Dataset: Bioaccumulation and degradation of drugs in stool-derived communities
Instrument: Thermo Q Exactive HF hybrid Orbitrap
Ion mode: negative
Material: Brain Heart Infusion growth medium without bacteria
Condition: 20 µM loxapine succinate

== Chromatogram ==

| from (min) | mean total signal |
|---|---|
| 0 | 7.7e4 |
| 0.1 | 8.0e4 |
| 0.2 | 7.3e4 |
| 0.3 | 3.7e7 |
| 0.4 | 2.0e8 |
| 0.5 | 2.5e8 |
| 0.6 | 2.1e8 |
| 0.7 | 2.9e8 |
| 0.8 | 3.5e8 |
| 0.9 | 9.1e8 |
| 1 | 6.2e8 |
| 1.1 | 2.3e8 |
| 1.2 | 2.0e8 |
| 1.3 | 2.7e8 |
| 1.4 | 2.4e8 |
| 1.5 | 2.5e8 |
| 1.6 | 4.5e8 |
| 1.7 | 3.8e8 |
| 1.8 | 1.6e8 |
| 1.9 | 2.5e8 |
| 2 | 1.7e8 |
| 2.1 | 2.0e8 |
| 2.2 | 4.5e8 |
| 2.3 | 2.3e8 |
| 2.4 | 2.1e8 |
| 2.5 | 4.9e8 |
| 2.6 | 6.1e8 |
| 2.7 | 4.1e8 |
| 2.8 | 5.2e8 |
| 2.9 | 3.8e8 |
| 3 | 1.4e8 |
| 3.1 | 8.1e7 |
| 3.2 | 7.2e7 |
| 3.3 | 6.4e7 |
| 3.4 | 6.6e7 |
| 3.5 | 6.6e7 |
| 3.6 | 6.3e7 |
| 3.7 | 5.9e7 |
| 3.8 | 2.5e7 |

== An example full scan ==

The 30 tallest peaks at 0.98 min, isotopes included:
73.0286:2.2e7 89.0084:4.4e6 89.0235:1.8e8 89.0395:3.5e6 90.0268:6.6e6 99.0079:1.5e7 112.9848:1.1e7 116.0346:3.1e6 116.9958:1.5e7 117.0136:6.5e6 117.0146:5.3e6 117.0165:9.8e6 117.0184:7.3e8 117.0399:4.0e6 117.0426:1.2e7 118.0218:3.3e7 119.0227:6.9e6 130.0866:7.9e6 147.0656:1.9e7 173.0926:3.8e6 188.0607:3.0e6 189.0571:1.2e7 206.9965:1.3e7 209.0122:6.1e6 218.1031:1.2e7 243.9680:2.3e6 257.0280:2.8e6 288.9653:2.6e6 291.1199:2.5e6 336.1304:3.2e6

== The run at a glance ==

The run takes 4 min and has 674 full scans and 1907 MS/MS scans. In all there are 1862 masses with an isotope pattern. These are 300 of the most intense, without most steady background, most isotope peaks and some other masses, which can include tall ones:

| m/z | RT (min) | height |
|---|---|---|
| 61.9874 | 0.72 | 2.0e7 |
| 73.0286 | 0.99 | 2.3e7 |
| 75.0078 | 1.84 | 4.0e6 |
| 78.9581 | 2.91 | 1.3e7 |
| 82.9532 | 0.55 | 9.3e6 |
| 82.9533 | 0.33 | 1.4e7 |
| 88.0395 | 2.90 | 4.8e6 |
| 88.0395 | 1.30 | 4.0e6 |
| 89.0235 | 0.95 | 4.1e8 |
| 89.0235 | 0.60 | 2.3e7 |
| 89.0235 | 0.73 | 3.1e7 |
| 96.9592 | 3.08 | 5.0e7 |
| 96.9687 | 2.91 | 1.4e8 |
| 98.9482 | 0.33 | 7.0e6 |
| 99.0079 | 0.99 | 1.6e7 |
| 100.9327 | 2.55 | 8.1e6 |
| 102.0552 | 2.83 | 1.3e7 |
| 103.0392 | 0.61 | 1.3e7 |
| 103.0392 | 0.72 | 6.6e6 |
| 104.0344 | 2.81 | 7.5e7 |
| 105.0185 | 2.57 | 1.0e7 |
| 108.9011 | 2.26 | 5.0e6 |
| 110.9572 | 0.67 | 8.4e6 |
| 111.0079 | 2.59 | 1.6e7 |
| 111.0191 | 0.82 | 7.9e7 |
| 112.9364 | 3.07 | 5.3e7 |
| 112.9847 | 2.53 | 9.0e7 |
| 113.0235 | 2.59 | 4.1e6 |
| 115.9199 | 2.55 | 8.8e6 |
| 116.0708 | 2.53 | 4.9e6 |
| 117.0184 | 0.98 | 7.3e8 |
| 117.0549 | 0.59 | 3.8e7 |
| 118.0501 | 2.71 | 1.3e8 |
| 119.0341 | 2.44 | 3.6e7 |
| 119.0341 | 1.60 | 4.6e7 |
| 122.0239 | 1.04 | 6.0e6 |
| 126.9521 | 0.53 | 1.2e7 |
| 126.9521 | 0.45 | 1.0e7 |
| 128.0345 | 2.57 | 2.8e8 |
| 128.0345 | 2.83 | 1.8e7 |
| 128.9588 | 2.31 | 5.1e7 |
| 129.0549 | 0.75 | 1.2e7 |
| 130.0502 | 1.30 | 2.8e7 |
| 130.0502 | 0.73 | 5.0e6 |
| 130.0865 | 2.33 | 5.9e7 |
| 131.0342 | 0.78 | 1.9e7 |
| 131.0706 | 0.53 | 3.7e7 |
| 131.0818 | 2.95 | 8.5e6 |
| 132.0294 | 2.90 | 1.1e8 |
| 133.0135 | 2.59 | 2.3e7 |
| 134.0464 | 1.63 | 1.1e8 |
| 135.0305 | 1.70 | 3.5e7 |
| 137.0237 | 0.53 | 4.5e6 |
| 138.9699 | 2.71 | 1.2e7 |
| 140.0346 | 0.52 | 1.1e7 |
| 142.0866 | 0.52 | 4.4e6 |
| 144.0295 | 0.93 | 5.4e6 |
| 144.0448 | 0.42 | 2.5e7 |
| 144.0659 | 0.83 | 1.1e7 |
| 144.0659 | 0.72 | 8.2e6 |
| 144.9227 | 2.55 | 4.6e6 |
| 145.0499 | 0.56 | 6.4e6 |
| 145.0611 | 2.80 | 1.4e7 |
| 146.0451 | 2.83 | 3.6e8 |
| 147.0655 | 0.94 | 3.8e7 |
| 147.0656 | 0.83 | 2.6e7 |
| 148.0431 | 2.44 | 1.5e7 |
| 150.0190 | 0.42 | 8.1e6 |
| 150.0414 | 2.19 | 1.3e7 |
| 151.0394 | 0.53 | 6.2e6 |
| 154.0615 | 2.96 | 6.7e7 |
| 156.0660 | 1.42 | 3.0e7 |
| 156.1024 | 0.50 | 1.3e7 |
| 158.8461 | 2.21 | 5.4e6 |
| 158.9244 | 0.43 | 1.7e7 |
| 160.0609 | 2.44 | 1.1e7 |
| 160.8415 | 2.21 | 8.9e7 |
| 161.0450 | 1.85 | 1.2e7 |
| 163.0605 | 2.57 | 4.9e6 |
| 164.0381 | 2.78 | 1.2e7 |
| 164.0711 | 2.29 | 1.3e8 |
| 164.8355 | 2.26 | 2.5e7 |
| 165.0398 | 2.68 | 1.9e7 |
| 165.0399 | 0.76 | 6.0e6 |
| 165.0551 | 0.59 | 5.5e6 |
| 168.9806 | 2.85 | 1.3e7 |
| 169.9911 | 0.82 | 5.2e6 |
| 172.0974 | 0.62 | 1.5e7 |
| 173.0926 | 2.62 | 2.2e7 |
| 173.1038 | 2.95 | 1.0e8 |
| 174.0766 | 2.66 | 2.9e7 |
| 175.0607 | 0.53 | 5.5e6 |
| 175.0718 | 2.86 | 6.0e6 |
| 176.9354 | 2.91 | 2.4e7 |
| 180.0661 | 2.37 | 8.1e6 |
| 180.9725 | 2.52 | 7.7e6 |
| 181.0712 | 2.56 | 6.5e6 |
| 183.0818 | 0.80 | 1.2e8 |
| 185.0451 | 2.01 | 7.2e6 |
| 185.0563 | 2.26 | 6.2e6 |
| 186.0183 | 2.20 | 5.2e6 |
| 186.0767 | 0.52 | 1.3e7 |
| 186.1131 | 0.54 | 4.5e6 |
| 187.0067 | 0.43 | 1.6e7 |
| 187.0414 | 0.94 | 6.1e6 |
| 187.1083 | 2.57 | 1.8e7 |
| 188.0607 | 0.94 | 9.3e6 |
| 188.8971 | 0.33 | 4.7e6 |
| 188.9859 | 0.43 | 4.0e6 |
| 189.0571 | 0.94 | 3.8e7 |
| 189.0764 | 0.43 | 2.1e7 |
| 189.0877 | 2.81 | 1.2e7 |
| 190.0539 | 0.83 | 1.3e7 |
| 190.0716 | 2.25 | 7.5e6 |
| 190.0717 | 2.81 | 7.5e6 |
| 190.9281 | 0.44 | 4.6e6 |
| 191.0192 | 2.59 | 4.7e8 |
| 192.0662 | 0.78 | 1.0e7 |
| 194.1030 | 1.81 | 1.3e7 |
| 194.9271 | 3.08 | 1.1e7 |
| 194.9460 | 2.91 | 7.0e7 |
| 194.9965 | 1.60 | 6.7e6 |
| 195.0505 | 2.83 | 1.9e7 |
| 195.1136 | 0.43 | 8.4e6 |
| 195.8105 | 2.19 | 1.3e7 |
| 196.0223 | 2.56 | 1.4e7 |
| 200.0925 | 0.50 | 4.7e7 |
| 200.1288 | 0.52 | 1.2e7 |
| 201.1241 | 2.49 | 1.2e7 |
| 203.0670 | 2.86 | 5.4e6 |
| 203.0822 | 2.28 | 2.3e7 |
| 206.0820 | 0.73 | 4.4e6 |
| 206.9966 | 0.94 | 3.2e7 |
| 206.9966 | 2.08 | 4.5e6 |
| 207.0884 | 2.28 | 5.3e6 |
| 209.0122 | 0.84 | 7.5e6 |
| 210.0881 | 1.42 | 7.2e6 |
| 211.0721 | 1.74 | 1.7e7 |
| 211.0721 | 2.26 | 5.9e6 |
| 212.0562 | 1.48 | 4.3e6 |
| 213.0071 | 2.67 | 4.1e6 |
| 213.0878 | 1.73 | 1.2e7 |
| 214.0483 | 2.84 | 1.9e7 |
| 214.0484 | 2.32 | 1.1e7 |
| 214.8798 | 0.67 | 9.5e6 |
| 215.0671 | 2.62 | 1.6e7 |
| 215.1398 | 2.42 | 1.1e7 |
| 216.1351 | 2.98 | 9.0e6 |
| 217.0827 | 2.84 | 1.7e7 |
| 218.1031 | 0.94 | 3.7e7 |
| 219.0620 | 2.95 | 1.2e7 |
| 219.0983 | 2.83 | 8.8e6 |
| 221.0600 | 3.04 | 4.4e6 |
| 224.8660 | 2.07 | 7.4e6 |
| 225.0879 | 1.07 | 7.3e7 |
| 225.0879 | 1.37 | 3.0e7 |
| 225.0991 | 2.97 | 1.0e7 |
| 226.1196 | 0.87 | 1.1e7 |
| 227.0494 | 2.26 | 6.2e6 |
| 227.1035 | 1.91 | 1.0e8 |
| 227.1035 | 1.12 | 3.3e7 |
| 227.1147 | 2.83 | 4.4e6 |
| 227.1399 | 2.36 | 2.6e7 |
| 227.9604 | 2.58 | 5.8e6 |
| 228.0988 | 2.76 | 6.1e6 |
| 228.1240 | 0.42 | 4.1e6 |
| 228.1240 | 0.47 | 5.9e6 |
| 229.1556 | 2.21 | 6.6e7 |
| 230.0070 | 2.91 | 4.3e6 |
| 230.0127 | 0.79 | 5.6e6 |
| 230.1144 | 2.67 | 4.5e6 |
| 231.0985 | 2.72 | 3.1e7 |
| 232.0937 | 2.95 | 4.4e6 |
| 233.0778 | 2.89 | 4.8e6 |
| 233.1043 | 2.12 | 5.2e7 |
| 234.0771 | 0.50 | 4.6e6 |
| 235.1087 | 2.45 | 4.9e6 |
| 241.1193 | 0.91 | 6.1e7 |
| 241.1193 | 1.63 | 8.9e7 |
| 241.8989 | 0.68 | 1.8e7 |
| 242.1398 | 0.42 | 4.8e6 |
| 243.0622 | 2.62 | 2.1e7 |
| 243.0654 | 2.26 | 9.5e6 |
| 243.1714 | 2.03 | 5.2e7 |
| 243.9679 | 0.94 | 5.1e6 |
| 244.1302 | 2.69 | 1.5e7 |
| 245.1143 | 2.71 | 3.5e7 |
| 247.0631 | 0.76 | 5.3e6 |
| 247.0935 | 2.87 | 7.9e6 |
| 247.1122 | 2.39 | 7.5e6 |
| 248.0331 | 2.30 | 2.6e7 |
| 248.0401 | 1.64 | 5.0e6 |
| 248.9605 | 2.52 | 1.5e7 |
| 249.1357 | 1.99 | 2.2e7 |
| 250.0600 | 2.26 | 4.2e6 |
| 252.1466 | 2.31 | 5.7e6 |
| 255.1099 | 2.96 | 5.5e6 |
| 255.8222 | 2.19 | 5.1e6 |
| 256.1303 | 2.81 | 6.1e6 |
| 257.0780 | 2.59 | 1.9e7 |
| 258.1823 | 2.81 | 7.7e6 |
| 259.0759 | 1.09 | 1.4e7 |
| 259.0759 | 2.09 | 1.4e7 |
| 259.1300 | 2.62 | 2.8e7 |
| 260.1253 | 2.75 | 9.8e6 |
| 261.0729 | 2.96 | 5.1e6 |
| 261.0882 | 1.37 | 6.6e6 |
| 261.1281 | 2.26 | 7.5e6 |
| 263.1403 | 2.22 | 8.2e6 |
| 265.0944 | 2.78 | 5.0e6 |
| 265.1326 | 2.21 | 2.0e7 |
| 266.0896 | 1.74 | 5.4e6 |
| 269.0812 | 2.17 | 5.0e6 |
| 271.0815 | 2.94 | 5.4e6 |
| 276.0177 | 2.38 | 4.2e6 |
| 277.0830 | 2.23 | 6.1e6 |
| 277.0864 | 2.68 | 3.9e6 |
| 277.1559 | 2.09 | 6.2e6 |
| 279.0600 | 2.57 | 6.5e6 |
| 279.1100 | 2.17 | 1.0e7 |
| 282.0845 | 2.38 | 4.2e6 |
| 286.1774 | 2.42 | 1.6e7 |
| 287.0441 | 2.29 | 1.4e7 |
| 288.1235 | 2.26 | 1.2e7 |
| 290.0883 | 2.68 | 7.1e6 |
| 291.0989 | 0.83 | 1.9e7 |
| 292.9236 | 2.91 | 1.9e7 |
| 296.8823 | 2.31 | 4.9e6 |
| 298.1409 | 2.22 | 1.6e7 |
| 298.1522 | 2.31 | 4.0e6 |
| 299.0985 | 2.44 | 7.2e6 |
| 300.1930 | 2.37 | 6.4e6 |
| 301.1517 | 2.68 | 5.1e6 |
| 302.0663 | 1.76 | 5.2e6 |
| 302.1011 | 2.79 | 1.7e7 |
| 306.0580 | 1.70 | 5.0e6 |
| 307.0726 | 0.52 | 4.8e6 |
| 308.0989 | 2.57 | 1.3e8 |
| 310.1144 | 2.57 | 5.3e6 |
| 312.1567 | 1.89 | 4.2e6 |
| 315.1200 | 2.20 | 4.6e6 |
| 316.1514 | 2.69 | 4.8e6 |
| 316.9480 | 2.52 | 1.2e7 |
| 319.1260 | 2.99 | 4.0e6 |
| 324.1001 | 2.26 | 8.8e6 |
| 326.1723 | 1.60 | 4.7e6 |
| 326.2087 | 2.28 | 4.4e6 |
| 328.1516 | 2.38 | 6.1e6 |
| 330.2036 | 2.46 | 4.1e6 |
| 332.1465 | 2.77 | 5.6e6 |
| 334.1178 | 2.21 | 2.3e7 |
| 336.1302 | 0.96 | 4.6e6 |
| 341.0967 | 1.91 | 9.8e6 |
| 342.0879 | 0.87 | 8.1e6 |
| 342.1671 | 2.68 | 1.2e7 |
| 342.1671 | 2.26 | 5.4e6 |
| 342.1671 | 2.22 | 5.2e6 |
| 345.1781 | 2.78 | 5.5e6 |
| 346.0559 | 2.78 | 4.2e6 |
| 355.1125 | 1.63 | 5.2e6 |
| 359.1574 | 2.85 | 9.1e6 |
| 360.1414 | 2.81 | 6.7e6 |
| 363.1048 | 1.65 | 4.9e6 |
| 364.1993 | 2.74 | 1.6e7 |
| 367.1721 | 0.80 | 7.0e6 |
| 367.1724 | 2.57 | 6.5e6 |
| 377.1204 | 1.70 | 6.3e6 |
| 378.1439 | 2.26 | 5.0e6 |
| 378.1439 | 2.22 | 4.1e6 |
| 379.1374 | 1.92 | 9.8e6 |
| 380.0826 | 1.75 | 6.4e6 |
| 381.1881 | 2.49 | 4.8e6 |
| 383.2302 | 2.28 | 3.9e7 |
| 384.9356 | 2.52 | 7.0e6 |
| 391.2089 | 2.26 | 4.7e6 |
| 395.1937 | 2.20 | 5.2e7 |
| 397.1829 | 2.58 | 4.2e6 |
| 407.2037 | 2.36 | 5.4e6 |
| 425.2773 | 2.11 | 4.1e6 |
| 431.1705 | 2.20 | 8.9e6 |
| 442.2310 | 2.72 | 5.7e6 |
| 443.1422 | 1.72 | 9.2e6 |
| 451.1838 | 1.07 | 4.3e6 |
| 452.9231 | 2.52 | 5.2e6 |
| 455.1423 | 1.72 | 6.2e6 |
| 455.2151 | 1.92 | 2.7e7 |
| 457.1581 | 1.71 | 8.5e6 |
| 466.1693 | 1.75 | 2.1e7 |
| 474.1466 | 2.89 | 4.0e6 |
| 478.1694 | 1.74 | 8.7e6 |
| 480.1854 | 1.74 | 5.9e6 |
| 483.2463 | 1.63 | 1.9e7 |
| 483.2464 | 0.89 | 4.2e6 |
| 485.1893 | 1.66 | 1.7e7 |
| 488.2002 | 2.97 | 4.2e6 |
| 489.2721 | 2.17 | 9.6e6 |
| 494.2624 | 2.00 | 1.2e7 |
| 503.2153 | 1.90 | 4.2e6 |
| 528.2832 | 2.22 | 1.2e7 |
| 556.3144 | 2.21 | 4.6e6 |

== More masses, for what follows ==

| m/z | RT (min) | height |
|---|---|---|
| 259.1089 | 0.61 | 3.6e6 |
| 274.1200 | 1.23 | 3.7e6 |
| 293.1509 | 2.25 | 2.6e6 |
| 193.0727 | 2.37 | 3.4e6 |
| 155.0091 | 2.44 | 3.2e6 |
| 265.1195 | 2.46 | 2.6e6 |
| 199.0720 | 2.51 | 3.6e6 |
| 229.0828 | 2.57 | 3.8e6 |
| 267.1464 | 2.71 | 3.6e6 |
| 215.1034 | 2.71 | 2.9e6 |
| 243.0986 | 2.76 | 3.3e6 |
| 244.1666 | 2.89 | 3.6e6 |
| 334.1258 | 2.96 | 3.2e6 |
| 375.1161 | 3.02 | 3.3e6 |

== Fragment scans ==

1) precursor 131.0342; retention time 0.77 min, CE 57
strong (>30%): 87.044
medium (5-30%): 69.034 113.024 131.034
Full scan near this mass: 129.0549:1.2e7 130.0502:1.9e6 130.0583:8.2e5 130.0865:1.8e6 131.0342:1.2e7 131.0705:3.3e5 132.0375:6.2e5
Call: Neutral losses: CO2 to 87.044. Tentatively Glutaric acid, O=C(O)CCCC(=O)O (C5H8O4, [M-H]-). Confidence 0.65.
Possible structures for C5H8O4 [M-H]- (probability):
  Glutaric acid, O=C(O)CCCC(=O)O, p=65%
  Methylsuccinic acid, CC(CC(=O)O)C(=O)O, p=4%
  2-hydroxy-2-methyl-3-oxobutanoic acid, CC(=O)C(C)(O)C(=O)O, p=3%
  other, p=28%

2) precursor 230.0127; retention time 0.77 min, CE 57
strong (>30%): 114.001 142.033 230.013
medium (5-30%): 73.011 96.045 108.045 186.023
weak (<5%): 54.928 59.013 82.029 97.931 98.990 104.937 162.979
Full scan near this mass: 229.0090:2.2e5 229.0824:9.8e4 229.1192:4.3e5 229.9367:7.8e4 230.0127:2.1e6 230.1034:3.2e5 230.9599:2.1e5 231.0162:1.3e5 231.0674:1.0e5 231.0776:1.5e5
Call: Neutral losses: CO2 to 186.023. Tentatively O=C(O)C1CSC2(C(=O)O)CCC(=O)N12 (C8H9NO5S, [M-H]-). Confidence 0.54.
Possible structures for C8H9NO5S [M-H]- (probability):
  O=C(O)C1CSC2(C(=O)O)CCC(=O)N12, p=54%
  other, p=46%

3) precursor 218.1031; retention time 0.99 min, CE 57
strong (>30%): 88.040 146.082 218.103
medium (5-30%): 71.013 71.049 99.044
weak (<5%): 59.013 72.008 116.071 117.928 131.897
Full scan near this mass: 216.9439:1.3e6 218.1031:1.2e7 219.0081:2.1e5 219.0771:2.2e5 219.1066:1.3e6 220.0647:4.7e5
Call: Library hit: pantothenic acid; C9H17NO5; [M-H]-; OC(=O)CCNC(=O)C(O)C(C)(C)CO.

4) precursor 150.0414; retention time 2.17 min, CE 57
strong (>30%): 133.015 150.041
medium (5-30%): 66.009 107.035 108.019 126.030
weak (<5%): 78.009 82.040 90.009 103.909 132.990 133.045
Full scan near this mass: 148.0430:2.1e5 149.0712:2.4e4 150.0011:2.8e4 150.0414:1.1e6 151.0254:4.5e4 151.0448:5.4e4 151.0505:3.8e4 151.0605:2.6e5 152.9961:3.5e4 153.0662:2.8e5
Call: Putatively guanine (C5H5N5O, [M-H]-): [nH]1cnc2nc(N)[nH]c(=O)c12

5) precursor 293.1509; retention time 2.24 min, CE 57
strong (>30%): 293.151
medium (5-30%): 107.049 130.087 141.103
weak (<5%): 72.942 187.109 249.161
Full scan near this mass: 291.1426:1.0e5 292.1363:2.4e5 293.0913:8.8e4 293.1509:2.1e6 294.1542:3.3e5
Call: [M-H]- of C15H22N2O4; a weak lead is H-Tyr-Leu-OH, CC(C)CC(NC(=O)C(N)Cc1ccc(O)cc1)C(=O)O or something close to it. Confidence 0.54.

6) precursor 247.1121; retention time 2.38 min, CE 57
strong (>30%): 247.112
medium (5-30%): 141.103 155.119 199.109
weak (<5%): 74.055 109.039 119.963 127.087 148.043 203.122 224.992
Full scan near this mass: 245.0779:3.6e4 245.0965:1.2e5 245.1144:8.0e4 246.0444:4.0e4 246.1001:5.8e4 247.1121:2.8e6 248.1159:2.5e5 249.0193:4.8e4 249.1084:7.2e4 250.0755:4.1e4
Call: Neutral losses: CO2 to 203.122, CH4S to 199.109. Likely CSCCC(NC(=O)C(N)C(C)C)C(=O)O or a close isomer (C10H20N2O3S, [M-H]-). Confidence 0.84.

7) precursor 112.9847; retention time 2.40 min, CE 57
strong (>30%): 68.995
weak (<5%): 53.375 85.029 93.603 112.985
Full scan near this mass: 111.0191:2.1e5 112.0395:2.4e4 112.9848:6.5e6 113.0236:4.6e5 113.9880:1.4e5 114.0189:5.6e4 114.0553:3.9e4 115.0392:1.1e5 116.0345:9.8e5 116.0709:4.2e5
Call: Neutral losses: CO2 to 68.995. Likely Trifluoroacetic acid, O=C(O)C(F)(F)F (C2HF3O2, [M-H]-). Confidence 0.82.
Possible structures for C2HF3O2 [M-H]- (probability):
  Trifluoroacetic acid, O=C(O)C(F)(F)F, p=82%
  other, p=18%

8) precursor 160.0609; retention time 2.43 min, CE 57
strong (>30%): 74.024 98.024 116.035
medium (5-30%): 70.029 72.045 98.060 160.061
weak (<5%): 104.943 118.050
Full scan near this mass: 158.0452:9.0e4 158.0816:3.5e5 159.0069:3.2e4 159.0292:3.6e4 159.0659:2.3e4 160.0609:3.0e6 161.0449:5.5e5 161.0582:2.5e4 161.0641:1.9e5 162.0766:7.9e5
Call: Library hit: CC(O)C(NC(C)=O)C(=O)O; C6H11NO4; [M-H]-.

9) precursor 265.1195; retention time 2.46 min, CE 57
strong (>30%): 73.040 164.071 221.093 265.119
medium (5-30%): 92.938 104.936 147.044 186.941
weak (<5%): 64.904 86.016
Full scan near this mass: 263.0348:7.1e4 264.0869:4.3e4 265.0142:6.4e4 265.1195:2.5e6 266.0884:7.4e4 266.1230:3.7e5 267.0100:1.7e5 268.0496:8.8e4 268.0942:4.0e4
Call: [M-H]- of C13H18N2O4: H-Thr-Phe-OH, CC(O)C(N)C(=O)NC(Cc1ccccc1)C(=O)O, or an isomer much like it. Confidence 0.95.

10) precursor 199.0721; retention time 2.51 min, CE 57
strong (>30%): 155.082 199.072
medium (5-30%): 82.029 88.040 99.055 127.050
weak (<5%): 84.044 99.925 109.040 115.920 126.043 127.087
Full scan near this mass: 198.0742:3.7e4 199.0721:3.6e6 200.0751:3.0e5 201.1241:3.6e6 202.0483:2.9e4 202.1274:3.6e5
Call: Neutral losses: CO2 to 155.082. Likely 2-[[(2S)-5-oxopyrrolidine-2-carbonyl]amino]propanoic acid, CC(NC(=O)C1CCC(=O)N1)C(=O)O or a close isomer (C8H12N2O4, [M-H]-). Confidence 0.73.

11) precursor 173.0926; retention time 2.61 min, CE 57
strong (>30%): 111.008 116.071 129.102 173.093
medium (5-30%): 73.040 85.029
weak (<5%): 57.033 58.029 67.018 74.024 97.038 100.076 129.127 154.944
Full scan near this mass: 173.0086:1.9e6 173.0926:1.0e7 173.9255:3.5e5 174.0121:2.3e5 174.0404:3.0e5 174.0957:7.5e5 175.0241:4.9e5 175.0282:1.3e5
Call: Neutral losses: CO2 to 129.102. [M-H]- of C7H14N2O3; a weak lead is Gly-Val, CC(C)C(NC(=O)CN)C(=O)O or something close to it. Confidence 0.69.

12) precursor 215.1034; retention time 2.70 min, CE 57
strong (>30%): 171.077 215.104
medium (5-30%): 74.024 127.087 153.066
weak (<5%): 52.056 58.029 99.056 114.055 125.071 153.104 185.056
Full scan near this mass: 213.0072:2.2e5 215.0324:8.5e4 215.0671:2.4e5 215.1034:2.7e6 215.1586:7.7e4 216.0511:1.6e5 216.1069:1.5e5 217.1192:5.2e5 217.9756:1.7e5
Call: Likely prolylthreonine, CC(O)C(NC(=O)C1CCCN1)C(=O)O or a close isomer (C9H16N2O4, [M-H]-). Confidence 0.74.

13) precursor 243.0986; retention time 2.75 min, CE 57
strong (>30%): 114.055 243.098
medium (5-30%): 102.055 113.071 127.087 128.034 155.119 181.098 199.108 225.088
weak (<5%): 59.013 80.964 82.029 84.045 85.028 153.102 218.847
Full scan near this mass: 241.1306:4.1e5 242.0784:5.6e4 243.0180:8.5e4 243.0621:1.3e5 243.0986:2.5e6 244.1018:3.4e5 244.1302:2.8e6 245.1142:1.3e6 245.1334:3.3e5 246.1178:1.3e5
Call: Neutral losses: H2O to 225.088, CO2 to 199.108, C5H7NO3 to 114.055. [M-H]- of C10H16N2O5; a weak lead is Prolylglutamic acid, O=C(O)CCC(NC(=O)C1CCCN1)C(=O)O or something close to it. Confidence 0.60.

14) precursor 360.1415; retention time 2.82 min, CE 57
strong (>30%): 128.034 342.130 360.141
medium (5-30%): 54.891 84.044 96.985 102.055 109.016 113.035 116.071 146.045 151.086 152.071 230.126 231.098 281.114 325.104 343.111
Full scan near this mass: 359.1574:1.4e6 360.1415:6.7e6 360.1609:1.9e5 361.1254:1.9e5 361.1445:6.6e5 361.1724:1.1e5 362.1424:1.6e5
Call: Neutral losses: NH3 to 343.111, H2O to 342.130, H2O + NH3 to 325.104, C5H7NO3 to 231.098. [M-H]- of C14H23N3O8; a weak lead is Asp-Val-Glu, CC(C)C(NC(=O)C(N)CC(=O)O)C(=O)NC(CCC(=O)O)C(=O)O or something close to it. Confidence 0.69. Class: Polypeptides.

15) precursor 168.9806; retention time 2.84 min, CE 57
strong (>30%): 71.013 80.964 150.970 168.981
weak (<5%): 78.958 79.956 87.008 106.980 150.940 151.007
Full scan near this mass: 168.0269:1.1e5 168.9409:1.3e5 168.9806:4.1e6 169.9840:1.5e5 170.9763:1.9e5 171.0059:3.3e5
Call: Neutral losses: H2O to 150.970. Likely 3-sulfolactic acid, O=C(O)C(O)CS(=O)(=O)O (C3H6O6S, [M-H]-). Confidence 0.77.
Possible structures for C3H6O6S [M-H]- (probability):
  3-sulfolactic acid, O=C(O)C(O)CS(=O)(=O)O, p=77%
  other, p=23%

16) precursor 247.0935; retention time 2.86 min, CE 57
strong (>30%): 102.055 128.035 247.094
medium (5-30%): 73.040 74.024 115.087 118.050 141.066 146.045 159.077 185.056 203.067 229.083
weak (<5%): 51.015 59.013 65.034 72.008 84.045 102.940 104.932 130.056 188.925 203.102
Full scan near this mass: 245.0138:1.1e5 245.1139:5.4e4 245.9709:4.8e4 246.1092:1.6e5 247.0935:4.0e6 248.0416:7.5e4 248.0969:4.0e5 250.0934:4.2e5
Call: Neutral losses: H2O to 229.083, C5H7NO3 to 118.050. [M-H]- of C9H16N2O6; a weak lead is Thr-Glu, CC(O)C(N)C(=O)NC(CCC(=O)O)C(=O)O or something close to it. Confidence 0.66. Class: Carboxylic acids and derivatives.

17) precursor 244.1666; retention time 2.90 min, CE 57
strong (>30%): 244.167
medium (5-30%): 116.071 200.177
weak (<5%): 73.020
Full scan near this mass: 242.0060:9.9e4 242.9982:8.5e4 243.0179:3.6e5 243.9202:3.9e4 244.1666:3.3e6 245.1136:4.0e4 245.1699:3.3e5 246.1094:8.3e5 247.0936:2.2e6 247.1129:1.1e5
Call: Neutral losses: CO2 to 200.177. [M-H]- of C11H23N3O3; a weak lead is Lysylvaline, CC(C)C(NC(=O)C(N)CCCCN)C(=O)O or something close to it. Confidence 0.51.

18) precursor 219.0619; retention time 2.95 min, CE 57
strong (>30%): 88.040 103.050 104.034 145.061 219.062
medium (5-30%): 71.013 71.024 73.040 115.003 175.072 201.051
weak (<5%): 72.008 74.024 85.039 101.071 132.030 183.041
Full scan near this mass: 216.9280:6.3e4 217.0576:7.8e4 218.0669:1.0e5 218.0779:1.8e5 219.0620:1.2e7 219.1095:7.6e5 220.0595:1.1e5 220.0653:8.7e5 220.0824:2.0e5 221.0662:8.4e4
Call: Neutral losses: H2O to 201.051, CO2 to 175.072, C2H2O3 to 145.061. [M-H]- of C7H12N2O6; a weak lead is H-ser-asp-oh, NC(CO)C(=O)NC(CC(=O)O)C(=O)O or something close to it. Confidence 0.63. Class: Carboxylic acids and derivatives.

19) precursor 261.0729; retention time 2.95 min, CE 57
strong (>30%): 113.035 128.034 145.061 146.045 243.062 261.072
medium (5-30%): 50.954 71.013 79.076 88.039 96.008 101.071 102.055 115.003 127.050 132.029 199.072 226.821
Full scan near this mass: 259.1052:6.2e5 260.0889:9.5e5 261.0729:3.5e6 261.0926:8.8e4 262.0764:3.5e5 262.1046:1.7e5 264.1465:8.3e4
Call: [M-H]- of C9H14N2O7. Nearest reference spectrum Asp-Glu, NC(CC(=O)O)C(=O)NC(CCC(=O)O)C(=O)O; the fit is partial, so an isomer is as likely.

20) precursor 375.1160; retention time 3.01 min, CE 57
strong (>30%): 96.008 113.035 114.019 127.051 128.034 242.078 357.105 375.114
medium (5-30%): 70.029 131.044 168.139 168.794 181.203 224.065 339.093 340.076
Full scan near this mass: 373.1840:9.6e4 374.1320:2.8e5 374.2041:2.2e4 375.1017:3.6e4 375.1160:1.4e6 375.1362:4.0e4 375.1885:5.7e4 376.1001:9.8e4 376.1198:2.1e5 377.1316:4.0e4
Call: Neutral losses: H2O to 357.105, H2O + NH3 to 340.076, 2 H2O to 339.093. Likely Asp-Glu-Asn, NC(=O)CC(NC(=O)C(CCC(=O)O)NC(=O)C(N)CC(=O)O)C(=O)O or a close isomer (C13H20N4O9, [M-H]-). Confidence 0.73. Class: Polypeptides.

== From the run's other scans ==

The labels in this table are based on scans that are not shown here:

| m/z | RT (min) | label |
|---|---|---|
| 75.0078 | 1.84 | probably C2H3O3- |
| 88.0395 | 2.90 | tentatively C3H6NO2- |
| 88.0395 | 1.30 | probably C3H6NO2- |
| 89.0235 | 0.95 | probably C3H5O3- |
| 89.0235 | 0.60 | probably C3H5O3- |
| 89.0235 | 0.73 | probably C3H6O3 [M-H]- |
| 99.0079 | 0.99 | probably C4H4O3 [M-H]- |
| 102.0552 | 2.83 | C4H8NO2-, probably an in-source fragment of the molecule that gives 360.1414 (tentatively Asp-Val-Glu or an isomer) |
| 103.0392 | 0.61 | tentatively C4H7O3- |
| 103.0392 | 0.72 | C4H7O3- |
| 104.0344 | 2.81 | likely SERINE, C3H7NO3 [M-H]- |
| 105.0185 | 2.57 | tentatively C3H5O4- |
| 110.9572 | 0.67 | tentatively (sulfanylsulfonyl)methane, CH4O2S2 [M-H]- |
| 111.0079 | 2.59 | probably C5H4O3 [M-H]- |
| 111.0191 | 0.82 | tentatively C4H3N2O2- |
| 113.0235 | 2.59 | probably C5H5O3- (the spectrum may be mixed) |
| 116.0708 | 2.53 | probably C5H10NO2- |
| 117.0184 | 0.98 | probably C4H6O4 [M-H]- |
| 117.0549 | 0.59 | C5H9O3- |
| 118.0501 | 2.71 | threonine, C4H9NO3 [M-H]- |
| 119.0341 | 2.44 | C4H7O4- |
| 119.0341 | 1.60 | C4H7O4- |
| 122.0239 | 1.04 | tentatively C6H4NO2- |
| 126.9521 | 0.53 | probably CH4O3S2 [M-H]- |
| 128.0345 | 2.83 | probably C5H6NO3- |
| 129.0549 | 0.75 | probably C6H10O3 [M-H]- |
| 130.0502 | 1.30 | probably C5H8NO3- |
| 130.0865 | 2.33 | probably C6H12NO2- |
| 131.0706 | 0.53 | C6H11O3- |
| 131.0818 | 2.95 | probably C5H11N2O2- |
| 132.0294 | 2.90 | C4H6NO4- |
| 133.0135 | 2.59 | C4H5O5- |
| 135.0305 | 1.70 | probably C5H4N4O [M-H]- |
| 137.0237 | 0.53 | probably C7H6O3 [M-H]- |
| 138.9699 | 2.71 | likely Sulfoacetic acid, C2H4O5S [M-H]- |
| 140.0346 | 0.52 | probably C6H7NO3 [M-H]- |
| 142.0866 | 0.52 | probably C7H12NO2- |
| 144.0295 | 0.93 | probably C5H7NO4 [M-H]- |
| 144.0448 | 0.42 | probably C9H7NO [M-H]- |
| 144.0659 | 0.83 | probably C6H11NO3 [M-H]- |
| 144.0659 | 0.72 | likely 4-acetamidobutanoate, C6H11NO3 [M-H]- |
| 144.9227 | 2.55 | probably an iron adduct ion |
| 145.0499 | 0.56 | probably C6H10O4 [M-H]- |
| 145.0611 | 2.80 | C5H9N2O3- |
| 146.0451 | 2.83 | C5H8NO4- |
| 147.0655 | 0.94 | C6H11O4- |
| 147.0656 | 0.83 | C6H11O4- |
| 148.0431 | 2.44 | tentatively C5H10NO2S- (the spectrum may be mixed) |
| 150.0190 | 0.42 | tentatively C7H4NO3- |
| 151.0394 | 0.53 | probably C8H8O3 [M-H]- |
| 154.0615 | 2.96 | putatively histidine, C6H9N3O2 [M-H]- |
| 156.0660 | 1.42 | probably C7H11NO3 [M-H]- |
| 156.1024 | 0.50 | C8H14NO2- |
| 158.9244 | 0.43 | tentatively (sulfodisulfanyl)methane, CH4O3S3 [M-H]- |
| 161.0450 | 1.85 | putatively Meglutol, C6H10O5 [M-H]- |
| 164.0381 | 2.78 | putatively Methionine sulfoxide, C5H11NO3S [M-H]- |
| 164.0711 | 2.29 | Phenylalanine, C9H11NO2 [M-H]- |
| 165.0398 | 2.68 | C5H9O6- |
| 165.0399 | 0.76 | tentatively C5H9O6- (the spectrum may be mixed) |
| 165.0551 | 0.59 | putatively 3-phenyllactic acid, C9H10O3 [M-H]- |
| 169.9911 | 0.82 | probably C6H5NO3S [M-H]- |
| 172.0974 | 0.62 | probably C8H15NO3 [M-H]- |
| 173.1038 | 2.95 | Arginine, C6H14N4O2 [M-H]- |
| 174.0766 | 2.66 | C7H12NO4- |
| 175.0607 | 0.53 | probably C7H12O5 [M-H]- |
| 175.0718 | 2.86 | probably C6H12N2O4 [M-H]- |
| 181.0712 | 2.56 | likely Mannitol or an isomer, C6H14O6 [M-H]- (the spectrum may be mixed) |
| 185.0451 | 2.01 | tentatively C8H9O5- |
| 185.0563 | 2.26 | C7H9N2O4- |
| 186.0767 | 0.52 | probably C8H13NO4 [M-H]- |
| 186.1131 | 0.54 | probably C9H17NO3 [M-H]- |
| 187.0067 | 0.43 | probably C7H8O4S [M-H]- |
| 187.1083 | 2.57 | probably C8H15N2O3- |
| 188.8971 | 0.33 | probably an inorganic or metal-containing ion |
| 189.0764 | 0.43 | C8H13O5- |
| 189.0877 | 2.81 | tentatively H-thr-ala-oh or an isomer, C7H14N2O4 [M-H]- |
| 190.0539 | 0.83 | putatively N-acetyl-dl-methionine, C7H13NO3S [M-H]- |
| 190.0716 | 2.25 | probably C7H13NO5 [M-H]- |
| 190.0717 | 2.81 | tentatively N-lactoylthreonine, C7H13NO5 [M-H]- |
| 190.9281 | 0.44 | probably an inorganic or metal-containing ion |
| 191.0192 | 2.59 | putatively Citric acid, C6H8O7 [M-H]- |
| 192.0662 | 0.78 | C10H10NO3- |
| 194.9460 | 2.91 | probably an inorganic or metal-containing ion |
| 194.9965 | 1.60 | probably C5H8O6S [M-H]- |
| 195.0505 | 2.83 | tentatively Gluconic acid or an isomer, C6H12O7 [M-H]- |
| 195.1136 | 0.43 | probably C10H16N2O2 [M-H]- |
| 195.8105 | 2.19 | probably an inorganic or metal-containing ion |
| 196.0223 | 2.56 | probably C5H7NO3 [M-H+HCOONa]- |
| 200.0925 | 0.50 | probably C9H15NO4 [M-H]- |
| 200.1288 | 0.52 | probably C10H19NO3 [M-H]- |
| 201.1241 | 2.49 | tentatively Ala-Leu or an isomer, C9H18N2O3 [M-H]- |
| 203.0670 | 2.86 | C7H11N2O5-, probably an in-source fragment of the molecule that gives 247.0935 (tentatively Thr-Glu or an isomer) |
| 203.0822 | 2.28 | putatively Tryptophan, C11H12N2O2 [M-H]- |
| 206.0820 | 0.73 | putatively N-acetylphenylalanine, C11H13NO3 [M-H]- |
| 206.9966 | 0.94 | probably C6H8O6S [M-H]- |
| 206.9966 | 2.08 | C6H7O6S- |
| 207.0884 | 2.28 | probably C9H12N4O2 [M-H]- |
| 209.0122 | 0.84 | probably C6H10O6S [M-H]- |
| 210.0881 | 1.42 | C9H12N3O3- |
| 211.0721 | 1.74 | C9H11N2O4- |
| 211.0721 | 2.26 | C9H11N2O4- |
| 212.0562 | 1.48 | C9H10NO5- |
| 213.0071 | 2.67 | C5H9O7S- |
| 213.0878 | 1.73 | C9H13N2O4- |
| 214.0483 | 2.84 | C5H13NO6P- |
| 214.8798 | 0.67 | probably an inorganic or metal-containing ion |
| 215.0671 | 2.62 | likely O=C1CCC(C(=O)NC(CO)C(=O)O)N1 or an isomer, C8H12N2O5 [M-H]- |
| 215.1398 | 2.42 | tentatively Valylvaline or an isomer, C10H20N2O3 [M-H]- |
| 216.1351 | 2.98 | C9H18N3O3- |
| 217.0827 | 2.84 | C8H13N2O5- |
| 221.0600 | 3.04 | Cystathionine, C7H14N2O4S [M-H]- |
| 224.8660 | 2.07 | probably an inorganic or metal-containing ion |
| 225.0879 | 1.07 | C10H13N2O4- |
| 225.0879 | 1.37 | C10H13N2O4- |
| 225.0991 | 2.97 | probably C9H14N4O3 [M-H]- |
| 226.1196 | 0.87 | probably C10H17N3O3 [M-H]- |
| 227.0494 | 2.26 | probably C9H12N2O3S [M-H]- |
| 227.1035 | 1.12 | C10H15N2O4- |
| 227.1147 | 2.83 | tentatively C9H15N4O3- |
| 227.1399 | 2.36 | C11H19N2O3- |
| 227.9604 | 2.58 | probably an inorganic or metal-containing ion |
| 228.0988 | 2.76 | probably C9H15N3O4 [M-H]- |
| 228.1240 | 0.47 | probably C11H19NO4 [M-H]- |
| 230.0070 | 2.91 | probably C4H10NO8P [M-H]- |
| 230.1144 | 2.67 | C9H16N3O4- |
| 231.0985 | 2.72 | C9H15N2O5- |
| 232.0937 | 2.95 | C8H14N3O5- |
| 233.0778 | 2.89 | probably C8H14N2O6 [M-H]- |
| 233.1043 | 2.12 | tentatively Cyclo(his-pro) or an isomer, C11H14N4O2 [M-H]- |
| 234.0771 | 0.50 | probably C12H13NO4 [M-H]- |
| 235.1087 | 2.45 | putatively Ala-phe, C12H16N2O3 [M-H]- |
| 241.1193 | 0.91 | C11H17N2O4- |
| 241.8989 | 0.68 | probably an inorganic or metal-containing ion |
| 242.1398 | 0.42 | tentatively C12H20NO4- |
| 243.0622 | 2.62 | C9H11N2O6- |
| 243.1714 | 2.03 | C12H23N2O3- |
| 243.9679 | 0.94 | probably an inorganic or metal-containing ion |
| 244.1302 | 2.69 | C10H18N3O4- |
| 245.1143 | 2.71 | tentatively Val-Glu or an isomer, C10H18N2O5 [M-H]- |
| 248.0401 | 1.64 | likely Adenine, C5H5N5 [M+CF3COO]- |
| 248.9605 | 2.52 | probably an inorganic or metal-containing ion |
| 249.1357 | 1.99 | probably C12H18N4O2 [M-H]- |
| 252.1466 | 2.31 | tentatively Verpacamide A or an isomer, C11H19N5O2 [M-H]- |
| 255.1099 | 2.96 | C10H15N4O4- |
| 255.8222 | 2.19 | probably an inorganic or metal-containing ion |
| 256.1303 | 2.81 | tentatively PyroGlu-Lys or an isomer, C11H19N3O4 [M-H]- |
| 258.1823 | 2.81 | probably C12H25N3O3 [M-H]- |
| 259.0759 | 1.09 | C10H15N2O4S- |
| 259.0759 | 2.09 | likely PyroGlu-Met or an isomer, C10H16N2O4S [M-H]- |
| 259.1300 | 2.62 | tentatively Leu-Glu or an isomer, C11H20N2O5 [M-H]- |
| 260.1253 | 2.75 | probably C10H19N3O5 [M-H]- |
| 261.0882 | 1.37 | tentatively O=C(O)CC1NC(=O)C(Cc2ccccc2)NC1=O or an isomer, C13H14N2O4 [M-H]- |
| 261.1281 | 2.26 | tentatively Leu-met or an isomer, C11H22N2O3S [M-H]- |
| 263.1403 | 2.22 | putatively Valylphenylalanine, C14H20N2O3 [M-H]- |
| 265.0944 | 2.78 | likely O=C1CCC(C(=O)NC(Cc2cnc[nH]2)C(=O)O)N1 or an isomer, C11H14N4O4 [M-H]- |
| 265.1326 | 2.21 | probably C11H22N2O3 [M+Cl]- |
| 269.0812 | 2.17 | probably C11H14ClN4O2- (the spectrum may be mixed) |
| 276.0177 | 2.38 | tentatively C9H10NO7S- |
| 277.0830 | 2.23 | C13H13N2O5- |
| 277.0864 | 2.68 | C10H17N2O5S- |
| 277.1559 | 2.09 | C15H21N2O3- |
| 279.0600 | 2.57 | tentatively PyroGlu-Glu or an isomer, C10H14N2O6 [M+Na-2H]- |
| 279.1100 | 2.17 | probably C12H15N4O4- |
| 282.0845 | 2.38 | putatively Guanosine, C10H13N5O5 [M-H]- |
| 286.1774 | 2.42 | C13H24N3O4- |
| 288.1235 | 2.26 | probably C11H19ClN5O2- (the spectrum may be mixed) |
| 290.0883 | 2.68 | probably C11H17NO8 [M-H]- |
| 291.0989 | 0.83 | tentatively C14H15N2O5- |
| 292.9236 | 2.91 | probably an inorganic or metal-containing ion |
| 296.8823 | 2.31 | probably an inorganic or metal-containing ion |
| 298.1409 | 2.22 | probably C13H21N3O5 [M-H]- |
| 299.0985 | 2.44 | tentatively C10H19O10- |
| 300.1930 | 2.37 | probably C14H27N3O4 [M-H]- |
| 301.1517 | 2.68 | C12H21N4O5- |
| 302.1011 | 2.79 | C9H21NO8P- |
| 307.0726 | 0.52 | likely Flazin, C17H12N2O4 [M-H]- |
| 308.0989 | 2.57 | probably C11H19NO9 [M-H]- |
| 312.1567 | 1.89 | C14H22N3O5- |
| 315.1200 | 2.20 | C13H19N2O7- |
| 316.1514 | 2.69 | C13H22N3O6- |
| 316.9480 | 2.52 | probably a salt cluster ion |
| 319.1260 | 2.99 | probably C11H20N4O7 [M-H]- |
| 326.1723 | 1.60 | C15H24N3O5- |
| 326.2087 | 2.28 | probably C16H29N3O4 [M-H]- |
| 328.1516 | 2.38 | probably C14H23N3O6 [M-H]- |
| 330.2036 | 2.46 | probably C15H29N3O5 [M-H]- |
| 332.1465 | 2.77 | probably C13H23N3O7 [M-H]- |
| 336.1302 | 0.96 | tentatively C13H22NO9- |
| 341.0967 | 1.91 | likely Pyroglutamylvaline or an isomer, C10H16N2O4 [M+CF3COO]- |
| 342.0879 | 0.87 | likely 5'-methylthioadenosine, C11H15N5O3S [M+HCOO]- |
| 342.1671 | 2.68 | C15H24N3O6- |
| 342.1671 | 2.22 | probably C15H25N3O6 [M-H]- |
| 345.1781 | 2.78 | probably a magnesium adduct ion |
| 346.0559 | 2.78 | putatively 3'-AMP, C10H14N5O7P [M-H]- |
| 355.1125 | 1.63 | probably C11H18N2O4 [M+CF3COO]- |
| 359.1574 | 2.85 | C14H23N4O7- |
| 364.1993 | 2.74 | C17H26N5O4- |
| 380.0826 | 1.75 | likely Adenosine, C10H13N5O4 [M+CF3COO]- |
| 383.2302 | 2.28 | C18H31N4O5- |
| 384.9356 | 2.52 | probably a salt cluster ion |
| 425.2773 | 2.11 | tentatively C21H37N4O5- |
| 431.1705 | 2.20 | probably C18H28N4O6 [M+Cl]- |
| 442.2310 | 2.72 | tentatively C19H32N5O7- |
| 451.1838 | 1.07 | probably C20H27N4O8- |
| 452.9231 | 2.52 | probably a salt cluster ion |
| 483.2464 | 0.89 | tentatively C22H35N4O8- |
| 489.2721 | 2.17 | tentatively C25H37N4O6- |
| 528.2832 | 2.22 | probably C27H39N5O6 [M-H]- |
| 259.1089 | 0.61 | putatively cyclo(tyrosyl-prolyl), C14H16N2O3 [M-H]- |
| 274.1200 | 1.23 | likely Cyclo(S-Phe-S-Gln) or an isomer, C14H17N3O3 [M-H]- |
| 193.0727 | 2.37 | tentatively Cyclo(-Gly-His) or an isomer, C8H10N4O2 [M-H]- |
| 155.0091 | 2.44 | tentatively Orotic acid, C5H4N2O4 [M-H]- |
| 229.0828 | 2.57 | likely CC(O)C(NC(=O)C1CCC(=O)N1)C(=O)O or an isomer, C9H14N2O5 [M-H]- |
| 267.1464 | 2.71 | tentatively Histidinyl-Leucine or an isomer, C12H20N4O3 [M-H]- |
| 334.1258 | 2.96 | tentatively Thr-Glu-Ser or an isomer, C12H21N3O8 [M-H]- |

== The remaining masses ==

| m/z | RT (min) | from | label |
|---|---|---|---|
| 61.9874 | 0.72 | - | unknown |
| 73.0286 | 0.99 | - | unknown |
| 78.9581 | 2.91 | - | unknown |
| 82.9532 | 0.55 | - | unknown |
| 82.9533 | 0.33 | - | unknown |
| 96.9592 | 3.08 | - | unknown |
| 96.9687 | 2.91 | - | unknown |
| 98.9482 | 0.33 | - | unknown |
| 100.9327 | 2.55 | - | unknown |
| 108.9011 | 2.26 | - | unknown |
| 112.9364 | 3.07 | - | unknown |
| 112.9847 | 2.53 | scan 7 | likely Trifluoroacetic acid, C2HF3O2 [M-H]-, usually a lab contaminant |
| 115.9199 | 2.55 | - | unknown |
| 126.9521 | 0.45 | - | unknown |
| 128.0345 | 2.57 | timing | probably [M-H]- of the molecule that gives 196.0223 (C5H7NO3) |
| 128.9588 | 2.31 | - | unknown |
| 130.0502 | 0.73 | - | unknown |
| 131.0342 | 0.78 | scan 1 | tentatively Glutaric acid, C5H8O4 [M-H]- |
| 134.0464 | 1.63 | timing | probably [M-H]- of the molecule that gives 248.0401 (likely Adenine) |
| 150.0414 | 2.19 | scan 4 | putatively guanine, C5H5N5O [M-H]- |
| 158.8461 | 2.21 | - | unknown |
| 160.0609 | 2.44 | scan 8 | putatively CC(=O)NC(C(=O)O)C(C)O, C6H11NO4 [M-H]- |
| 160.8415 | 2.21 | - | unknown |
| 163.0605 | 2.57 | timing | probably [M-H-H2O]- of the molecule that gives 181.0712 (likely Mannitol or an isomer) |
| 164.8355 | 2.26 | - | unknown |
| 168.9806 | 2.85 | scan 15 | likely 3-sulfolactic acid, C3H6O6S [M-H]- |
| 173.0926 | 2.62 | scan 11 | tentatively Gly-Val or an isomer, C7H14N2O3 [M-H]- |
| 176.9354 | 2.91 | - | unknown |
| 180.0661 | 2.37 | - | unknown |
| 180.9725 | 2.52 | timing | probably [M-H+HCOONa]- of the molecule that gives 112.9847 (likely Trifluoroacetic acid), usually a lab contaminant |
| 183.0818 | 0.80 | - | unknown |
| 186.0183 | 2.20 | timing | probably [M+Cl]- of the molecule that gives 150.0414 (putatively guanine) |
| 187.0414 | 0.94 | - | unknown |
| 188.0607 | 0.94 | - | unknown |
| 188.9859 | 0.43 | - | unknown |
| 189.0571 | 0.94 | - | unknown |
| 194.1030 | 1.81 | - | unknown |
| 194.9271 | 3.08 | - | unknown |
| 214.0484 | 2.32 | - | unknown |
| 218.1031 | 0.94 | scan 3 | putatively pantothenic acid, C9H17NO5 [M-H]- |
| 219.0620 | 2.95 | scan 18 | tentatively H-ser-asp-oh or an isomer, C7H12N2O6 [M-H]- |
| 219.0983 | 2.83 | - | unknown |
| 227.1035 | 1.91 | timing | probably [M-H]- of the molecule that gives 341.0967 (likely Pyroglutamylvaline or an isomer) |
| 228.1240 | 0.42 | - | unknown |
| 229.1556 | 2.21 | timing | probably [M-H]- of the molecule that gives 265.1326 (C11H22N2O3) |
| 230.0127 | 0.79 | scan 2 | tentatively O=C(O)C1CSC2(C(=O)O)CCC(=O)N12, C8H9NO5S [M-H]- |
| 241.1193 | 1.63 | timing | probably [M-H]- of the molecule that gives 355.1125 (C11H18N2O4) |
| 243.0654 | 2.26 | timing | probably [M+Cl]- of the molecule that gives 207.0884 (C9H12N4O2) |
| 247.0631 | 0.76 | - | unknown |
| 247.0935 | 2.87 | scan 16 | tentatively Thr-Glu or an isomer, C9H16N2O6 [M-H]- |
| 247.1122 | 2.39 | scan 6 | likely CSCCC(NC(=O)C(N)C(C)C)C(=O)O or an isomer, C10H20N2O3S [M-H]- |
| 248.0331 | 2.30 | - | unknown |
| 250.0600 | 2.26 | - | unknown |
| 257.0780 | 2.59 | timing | probably [M-H]- of the molecule that gives 279.0600 (tentatively PyroGlu-Glu or an isomer) |
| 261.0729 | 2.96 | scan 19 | tentatively Asp-Glu or an isomer, C9H14N2O7 [M-H]- |
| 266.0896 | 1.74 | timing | probably [M-H]- of the molecule that gives 380.0826 (likely Adenosine) |
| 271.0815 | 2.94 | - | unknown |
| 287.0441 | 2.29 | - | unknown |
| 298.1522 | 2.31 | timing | probably [M+HCOO]- of the molecule that gives 252.1466 (tentatively Verpacamide A or an isomer) |
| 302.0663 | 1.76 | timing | probably [M+Cl]- of the molecule that gives 380.0826 (likely Adenosine) |
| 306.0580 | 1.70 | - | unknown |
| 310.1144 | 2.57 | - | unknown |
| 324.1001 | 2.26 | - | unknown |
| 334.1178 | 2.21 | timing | probably [M+Cl]- of the molecule that gives 298.1409 (C13H21N3O5) |
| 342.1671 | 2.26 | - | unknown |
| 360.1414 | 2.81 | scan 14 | tentatively Asp-Val-Glu or an isomer, C14H23N3O8 [M-H]- |
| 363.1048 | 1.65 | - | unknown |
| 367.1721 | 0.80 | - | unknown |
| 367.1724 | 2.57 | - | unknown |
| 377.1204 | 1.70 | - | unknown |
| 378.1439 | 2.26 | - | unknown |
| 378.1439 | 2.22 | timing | probably [M+Cl]- of the molecule that gives 342.1671 (C15H25N3O6) |
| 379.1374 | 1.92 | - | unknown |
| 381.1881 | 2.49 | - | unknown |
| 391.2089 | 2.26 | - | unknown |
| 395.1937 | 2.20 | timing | probably [M-H]- of the molecule that gives 431.1705 (C18H28N4O6) |
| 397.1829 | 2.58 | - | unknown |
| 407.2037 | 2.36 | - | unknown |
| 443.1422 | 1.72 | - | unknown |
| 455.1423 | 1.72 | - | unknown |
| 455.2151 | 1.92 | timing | probably [2M-H]- of the molecule that gives 341.0967 (likely Pyroglutamylvaline or an isomer) |
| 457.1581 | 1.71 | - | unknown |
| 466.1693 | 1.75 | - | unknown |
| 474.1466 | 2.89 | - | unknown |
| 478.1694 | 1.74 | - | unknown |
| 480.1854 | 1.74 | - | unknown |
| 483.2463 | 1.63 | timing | probably [2M-H]- of the molecule that gives 355.1125 (C11H18N2O4) |
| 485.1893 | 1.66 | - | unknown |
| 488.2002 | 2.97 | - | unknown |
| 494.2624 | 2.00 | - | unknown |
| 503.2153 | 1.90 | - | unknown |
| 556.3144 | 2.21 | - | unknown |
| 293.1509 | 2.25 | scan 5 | tentatively H-Tyr-Leu-OH or an isomer, C15H22N2O4 [M-H]- |
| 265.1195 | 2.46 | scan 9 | H-Thr-Phe-OH or an isomer, C13H18N2O4 [M-H]- |
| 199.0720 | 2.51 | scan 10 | likely 2-[[(2S)-5-oxopyrrolidine-2-carbonyl]amino]propanoic acid or an isomer, C8H12N2O4 [M-H]- |
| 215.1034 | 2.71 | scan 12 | likely prolylthreonine or an isomer, C9H16N2O4 [M-H]- |
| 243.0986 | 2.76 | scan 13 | tentatively Prolylglutamic acid or an isomer, C10H16N2O5 [M-H]- |
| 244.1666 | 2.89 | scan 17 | tentatively Lysylvaline or an isomer, C11H23N3O3 [M-H]- |
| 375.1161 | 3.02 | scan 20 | likely Asp-Glu-Asn or an isomer, C13H20N4O9 [M-H]- |

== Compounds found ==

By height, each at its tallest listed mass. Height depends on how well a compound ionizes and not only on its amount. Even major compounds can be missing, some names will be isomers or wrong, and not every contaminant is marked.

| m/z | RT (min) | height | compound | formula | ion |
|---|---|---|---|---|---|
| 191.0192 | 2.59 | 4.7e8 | putatively Citric acid | C6H8O7 | [M-H]- |
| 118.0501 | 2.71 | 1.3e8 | threonine | C4H9NO3 | [M-H]- |
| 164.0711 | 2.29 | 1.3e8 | Phenylalanine | C9H11NO2 | [M-H]- |
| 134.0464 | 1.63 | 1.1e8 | likely Adenine | C5H5N5 | probably [M-H]- |
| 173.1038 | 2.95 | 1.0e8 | Arginine | C6H14N4O2 | [M-H]- |
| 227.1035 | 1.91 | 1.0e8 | likely Pyroglutamylvaline or an isomer | C10H16N2O4 | probably [M-H]- |
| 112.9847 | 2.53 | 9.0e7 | likely Trifluoroacetic acid, usually a lab contaminant | C2HF3O2 | [M-H]- |
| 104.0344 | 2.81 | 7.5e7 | likely SERINE | C3H7NO3 | [M-H]- |
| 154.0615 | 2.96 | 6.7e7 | putatively histidine | C6H9N3O2 | [M-H]- |
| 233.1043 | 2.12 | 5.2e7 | tentatively Cyclo(his-pro) or an isomer | C11H14N4O2 | [M-H]- |
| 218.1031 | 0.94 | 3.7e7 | putatively pantothenic acid | C9H17NO5 | [M-H]- |
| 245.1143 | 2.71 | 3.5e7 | tentatively Val-Glu or an isomer | C10H18N2O5 | [M-H]- |
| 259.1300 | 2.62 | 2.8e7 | tentatively Leu-Glu or an isomer | C11H20N2O5 | [M-H]- |
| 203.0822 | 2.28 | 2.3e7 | putatively Tryptophan | C11H12N2O2 | [M-H]- |
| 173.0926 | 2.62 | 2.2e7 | tentatively Gly-Val or an isomer | C7H14N2O3 | [M-H]- |
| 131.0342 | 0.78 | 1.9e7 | tentatively Glutaric acid | C5H8O4 | [M-H]- |
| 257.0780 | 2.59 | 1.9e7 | tentatively PyroGlu-Glu or an isomer | C10H14N2O6 | probably [M-H]- |
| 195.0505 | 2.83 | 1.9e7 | tentatively Gluconic acid or an isomer | C6H12O7 | [M-H]- |
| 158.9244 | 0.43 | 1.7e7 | tentatively (sulfodisulfanyl)methane | CH4O3S3 | [M-H]- |
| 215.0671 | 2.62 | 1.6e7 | likely O=C1CCC(C(=O)NC(CO)C(=O)O)N1 or an isomer | C8H12N2O5 | [M-H]- |
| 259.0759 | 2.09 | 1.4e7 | likely PyroGlu-Met or an isomer | C10H16N2O4S | [M-H]- |
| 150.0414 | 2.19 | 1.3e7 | putatively guanine | C5H5N5O | [M-H]- |
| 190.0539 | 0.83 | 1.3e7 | putatively N-acetyl-dl-methionine | C7H13NO3S | [M-H]- |
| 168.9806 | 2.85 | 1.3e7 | likely 3-sulfolactic acid | C3H6O6S | [M-H]- |
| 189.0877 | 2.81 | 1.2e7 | tentatively H-thr-ala-oh or an isomer | C7H14N2O4 | [M-H]- |
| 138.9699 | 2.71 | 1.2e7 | likely Sulfoacetic acid | C2H4O5S | [M-H]- |
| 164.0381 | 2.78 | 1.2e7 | putatively Methionine sulfoxide | C5H11NO3S | [M-H]- |
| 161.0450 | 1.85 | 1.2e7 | putatively Meglutol | C6H10O5 | [M-H]- |
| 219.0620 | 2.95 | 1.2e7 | tentatively H-ser-asp-oh or an isomer | C7H12N2O6 | [M-H]- |
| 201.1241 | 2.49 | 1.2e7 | tentatively Ala-Leu or an isomer | C9H18N2O3 | [M-H]- |
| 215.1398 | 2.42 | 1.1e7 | tentatively Valylvaline or an isomer | C10H20N2O3 | [M-H]- |
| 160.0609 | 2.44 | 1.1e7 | putatively CC(=O)NC(C(=O)O)C(C)O | C6H11NO4 | [M-H]- |
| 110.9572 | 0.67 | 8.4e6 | tentatively (sulfanylsulfonyl)methane | CH4O2S2 | [M-H]- |
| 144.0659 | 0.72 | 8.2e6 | likely 4-acetamidobutanoate | C6H11NO3 | [M-H]- |
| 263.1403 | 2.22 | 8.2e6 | putatively Valylphenylalanine | C14H20N2O3 | [M-H]- |
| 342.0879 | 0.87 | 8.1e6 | likely 5'-methylthioadenosine | C11H15N5O3S | [M+HCOO]- |
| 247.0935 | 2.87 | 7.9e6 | tentatively Thr-Glu or an isomer | C9H16N2O6 | [M-H]- |
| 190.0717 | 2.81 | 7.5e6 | tentatively N-lactoylthreonine | C7H13NO5 | [M-H]- |
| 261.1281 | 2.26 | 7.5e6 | tentatively Leu-met or an isomer | C11H22N2O3S | [M-H]- |
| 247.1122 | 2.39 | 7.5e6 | likely CSCCC(NC(=O)C(N)C(C)C)C(=O)O or an isomer | C10H20N2O3S | [M-H]- |
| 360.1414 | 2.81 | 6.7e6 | tentatively Asp-Val-Glu or an isomer | C14H23N3O8 | [M-H]- |
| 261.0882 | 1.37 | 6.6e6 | tentatively O=C(O)CC1NC(=O)C(Cc2ccccc2)NC1=O or an isomer | C13H14N2O4 | [M-H]- |
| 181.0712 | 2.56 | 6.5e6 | likely Mannitol or an isomer (the spectrum may be mixed) | C6H14O6 | [M-H]- |
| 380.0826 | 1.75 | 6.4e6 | likely Adenosine | C10H13N5O4 | [M+CF3COO]- |
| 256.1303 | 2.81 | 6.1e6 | tentatively PyroGlu-Lys or an isomer | C11H19N3O4 | [M-H]- |
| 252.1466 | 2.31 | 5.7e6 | tentatively Verpacamide A or an isomer | C11H19N5O2 | [M-H]- |
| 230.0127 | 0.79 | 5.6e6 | tentatively O=C(O)C1CSC2(C(=O)O)CCC(=O)N12 | C8H9NO5S | [M-H]- |
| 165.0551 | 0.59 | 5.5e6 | putatively 3-phenyllactic acid | C9H10O3 | [M-H]- |
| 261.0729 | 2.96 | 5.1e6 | tentatively Asp-Glu or an isomer | C9H14N2O7 | [M-H]- |
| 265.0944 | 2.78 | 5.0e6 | likely O=C1CCC(C(=O)NC(Cc2cnc[nH]2)C(=O)O)N1 or an isomer | C11H14N4O4 | [M-H]- |
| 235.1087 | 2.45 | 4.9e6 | putatively Ala-phe | C12H16N2O3 | [M-H]- |
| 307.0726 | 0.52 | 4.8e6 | likely Flazin | C17H12N2O4 | [M-H]- |
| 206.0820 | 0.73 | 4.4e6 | putatively N-acetylphenylalanine | C11H13NO3 | [M-H]- |
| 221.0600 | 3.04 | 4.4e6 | Cystathionine | C7H14N2O4S | [M-H]- |
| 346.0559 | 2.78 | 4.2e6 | putatively 3'-AMP | C10H14N5O7P | [M-H]- |
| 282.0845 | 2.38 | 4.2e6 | putatively Guanosine | C10H13N5O5 | [M-H]- |
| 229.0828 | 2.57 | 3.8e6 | likely CC(O)C(NC(=O)C1CCC(=O)N1)C(=O)O or an isomer | C9H14N2O5 | [M-H]- |
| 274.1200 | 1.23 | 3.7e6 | likely Cyclo(S-Phe-S-Gln) or an isomer | C14H17N3O3 | [M-H]- |
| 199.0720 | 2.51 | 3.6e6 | likely 2-[[(2S)-5-oxopyrrolidine-2-carbonyl]amino]propanoic acid or an isomer | C8H12N2O4 | [M-H]- |
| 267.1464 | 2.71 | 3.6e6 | tentatively Histidinyl-Leucine or an isomer | C12H20N4O3 | [M-H]- |
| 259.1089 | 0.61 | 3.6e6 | putatively cyclo(tyrosyl-prolyl) | C14H16N2O3 | [M-H]- |
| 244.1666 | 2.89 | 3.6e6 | tentatively Lysylvaline or an isomer | C11H23N3O3 | [M-H]- |
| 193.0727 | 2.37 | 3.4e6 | tentatively Cyclo(-Gly-His) or an isomer | C8H10N4O2 | [M-H]- |
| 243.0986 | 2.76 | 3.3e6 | tentatively Prolylglutamic acid or an isomer | C10H16N2O5 | [M-H]- |
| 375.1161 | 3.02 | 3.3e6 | likely Asp-Glu-Asn or an isomer | C13H20N4O9 | [M-H]- |
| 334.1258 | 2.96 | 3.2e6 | tentatively Thr-Glu-Ser or an isomer | C12H21N3O8 | [M-H]- |
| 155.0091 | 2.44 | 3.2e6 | tentatively Orotic acid | C5H4N2O4 | [M-H]- |
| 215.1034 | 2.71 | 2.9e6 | likely prolylthreonine or an isomer | C9H16N2O4 | [M-H]- |
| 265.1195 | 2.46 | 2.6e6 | H-Thr-Phe-OH or an isomer | C13H18N2O4 | [M-H]- |
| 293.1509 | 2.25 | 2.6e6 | tentatively H-Tyr-Leu-OH or an isomer | C15H22N2O4 | [M-H]- |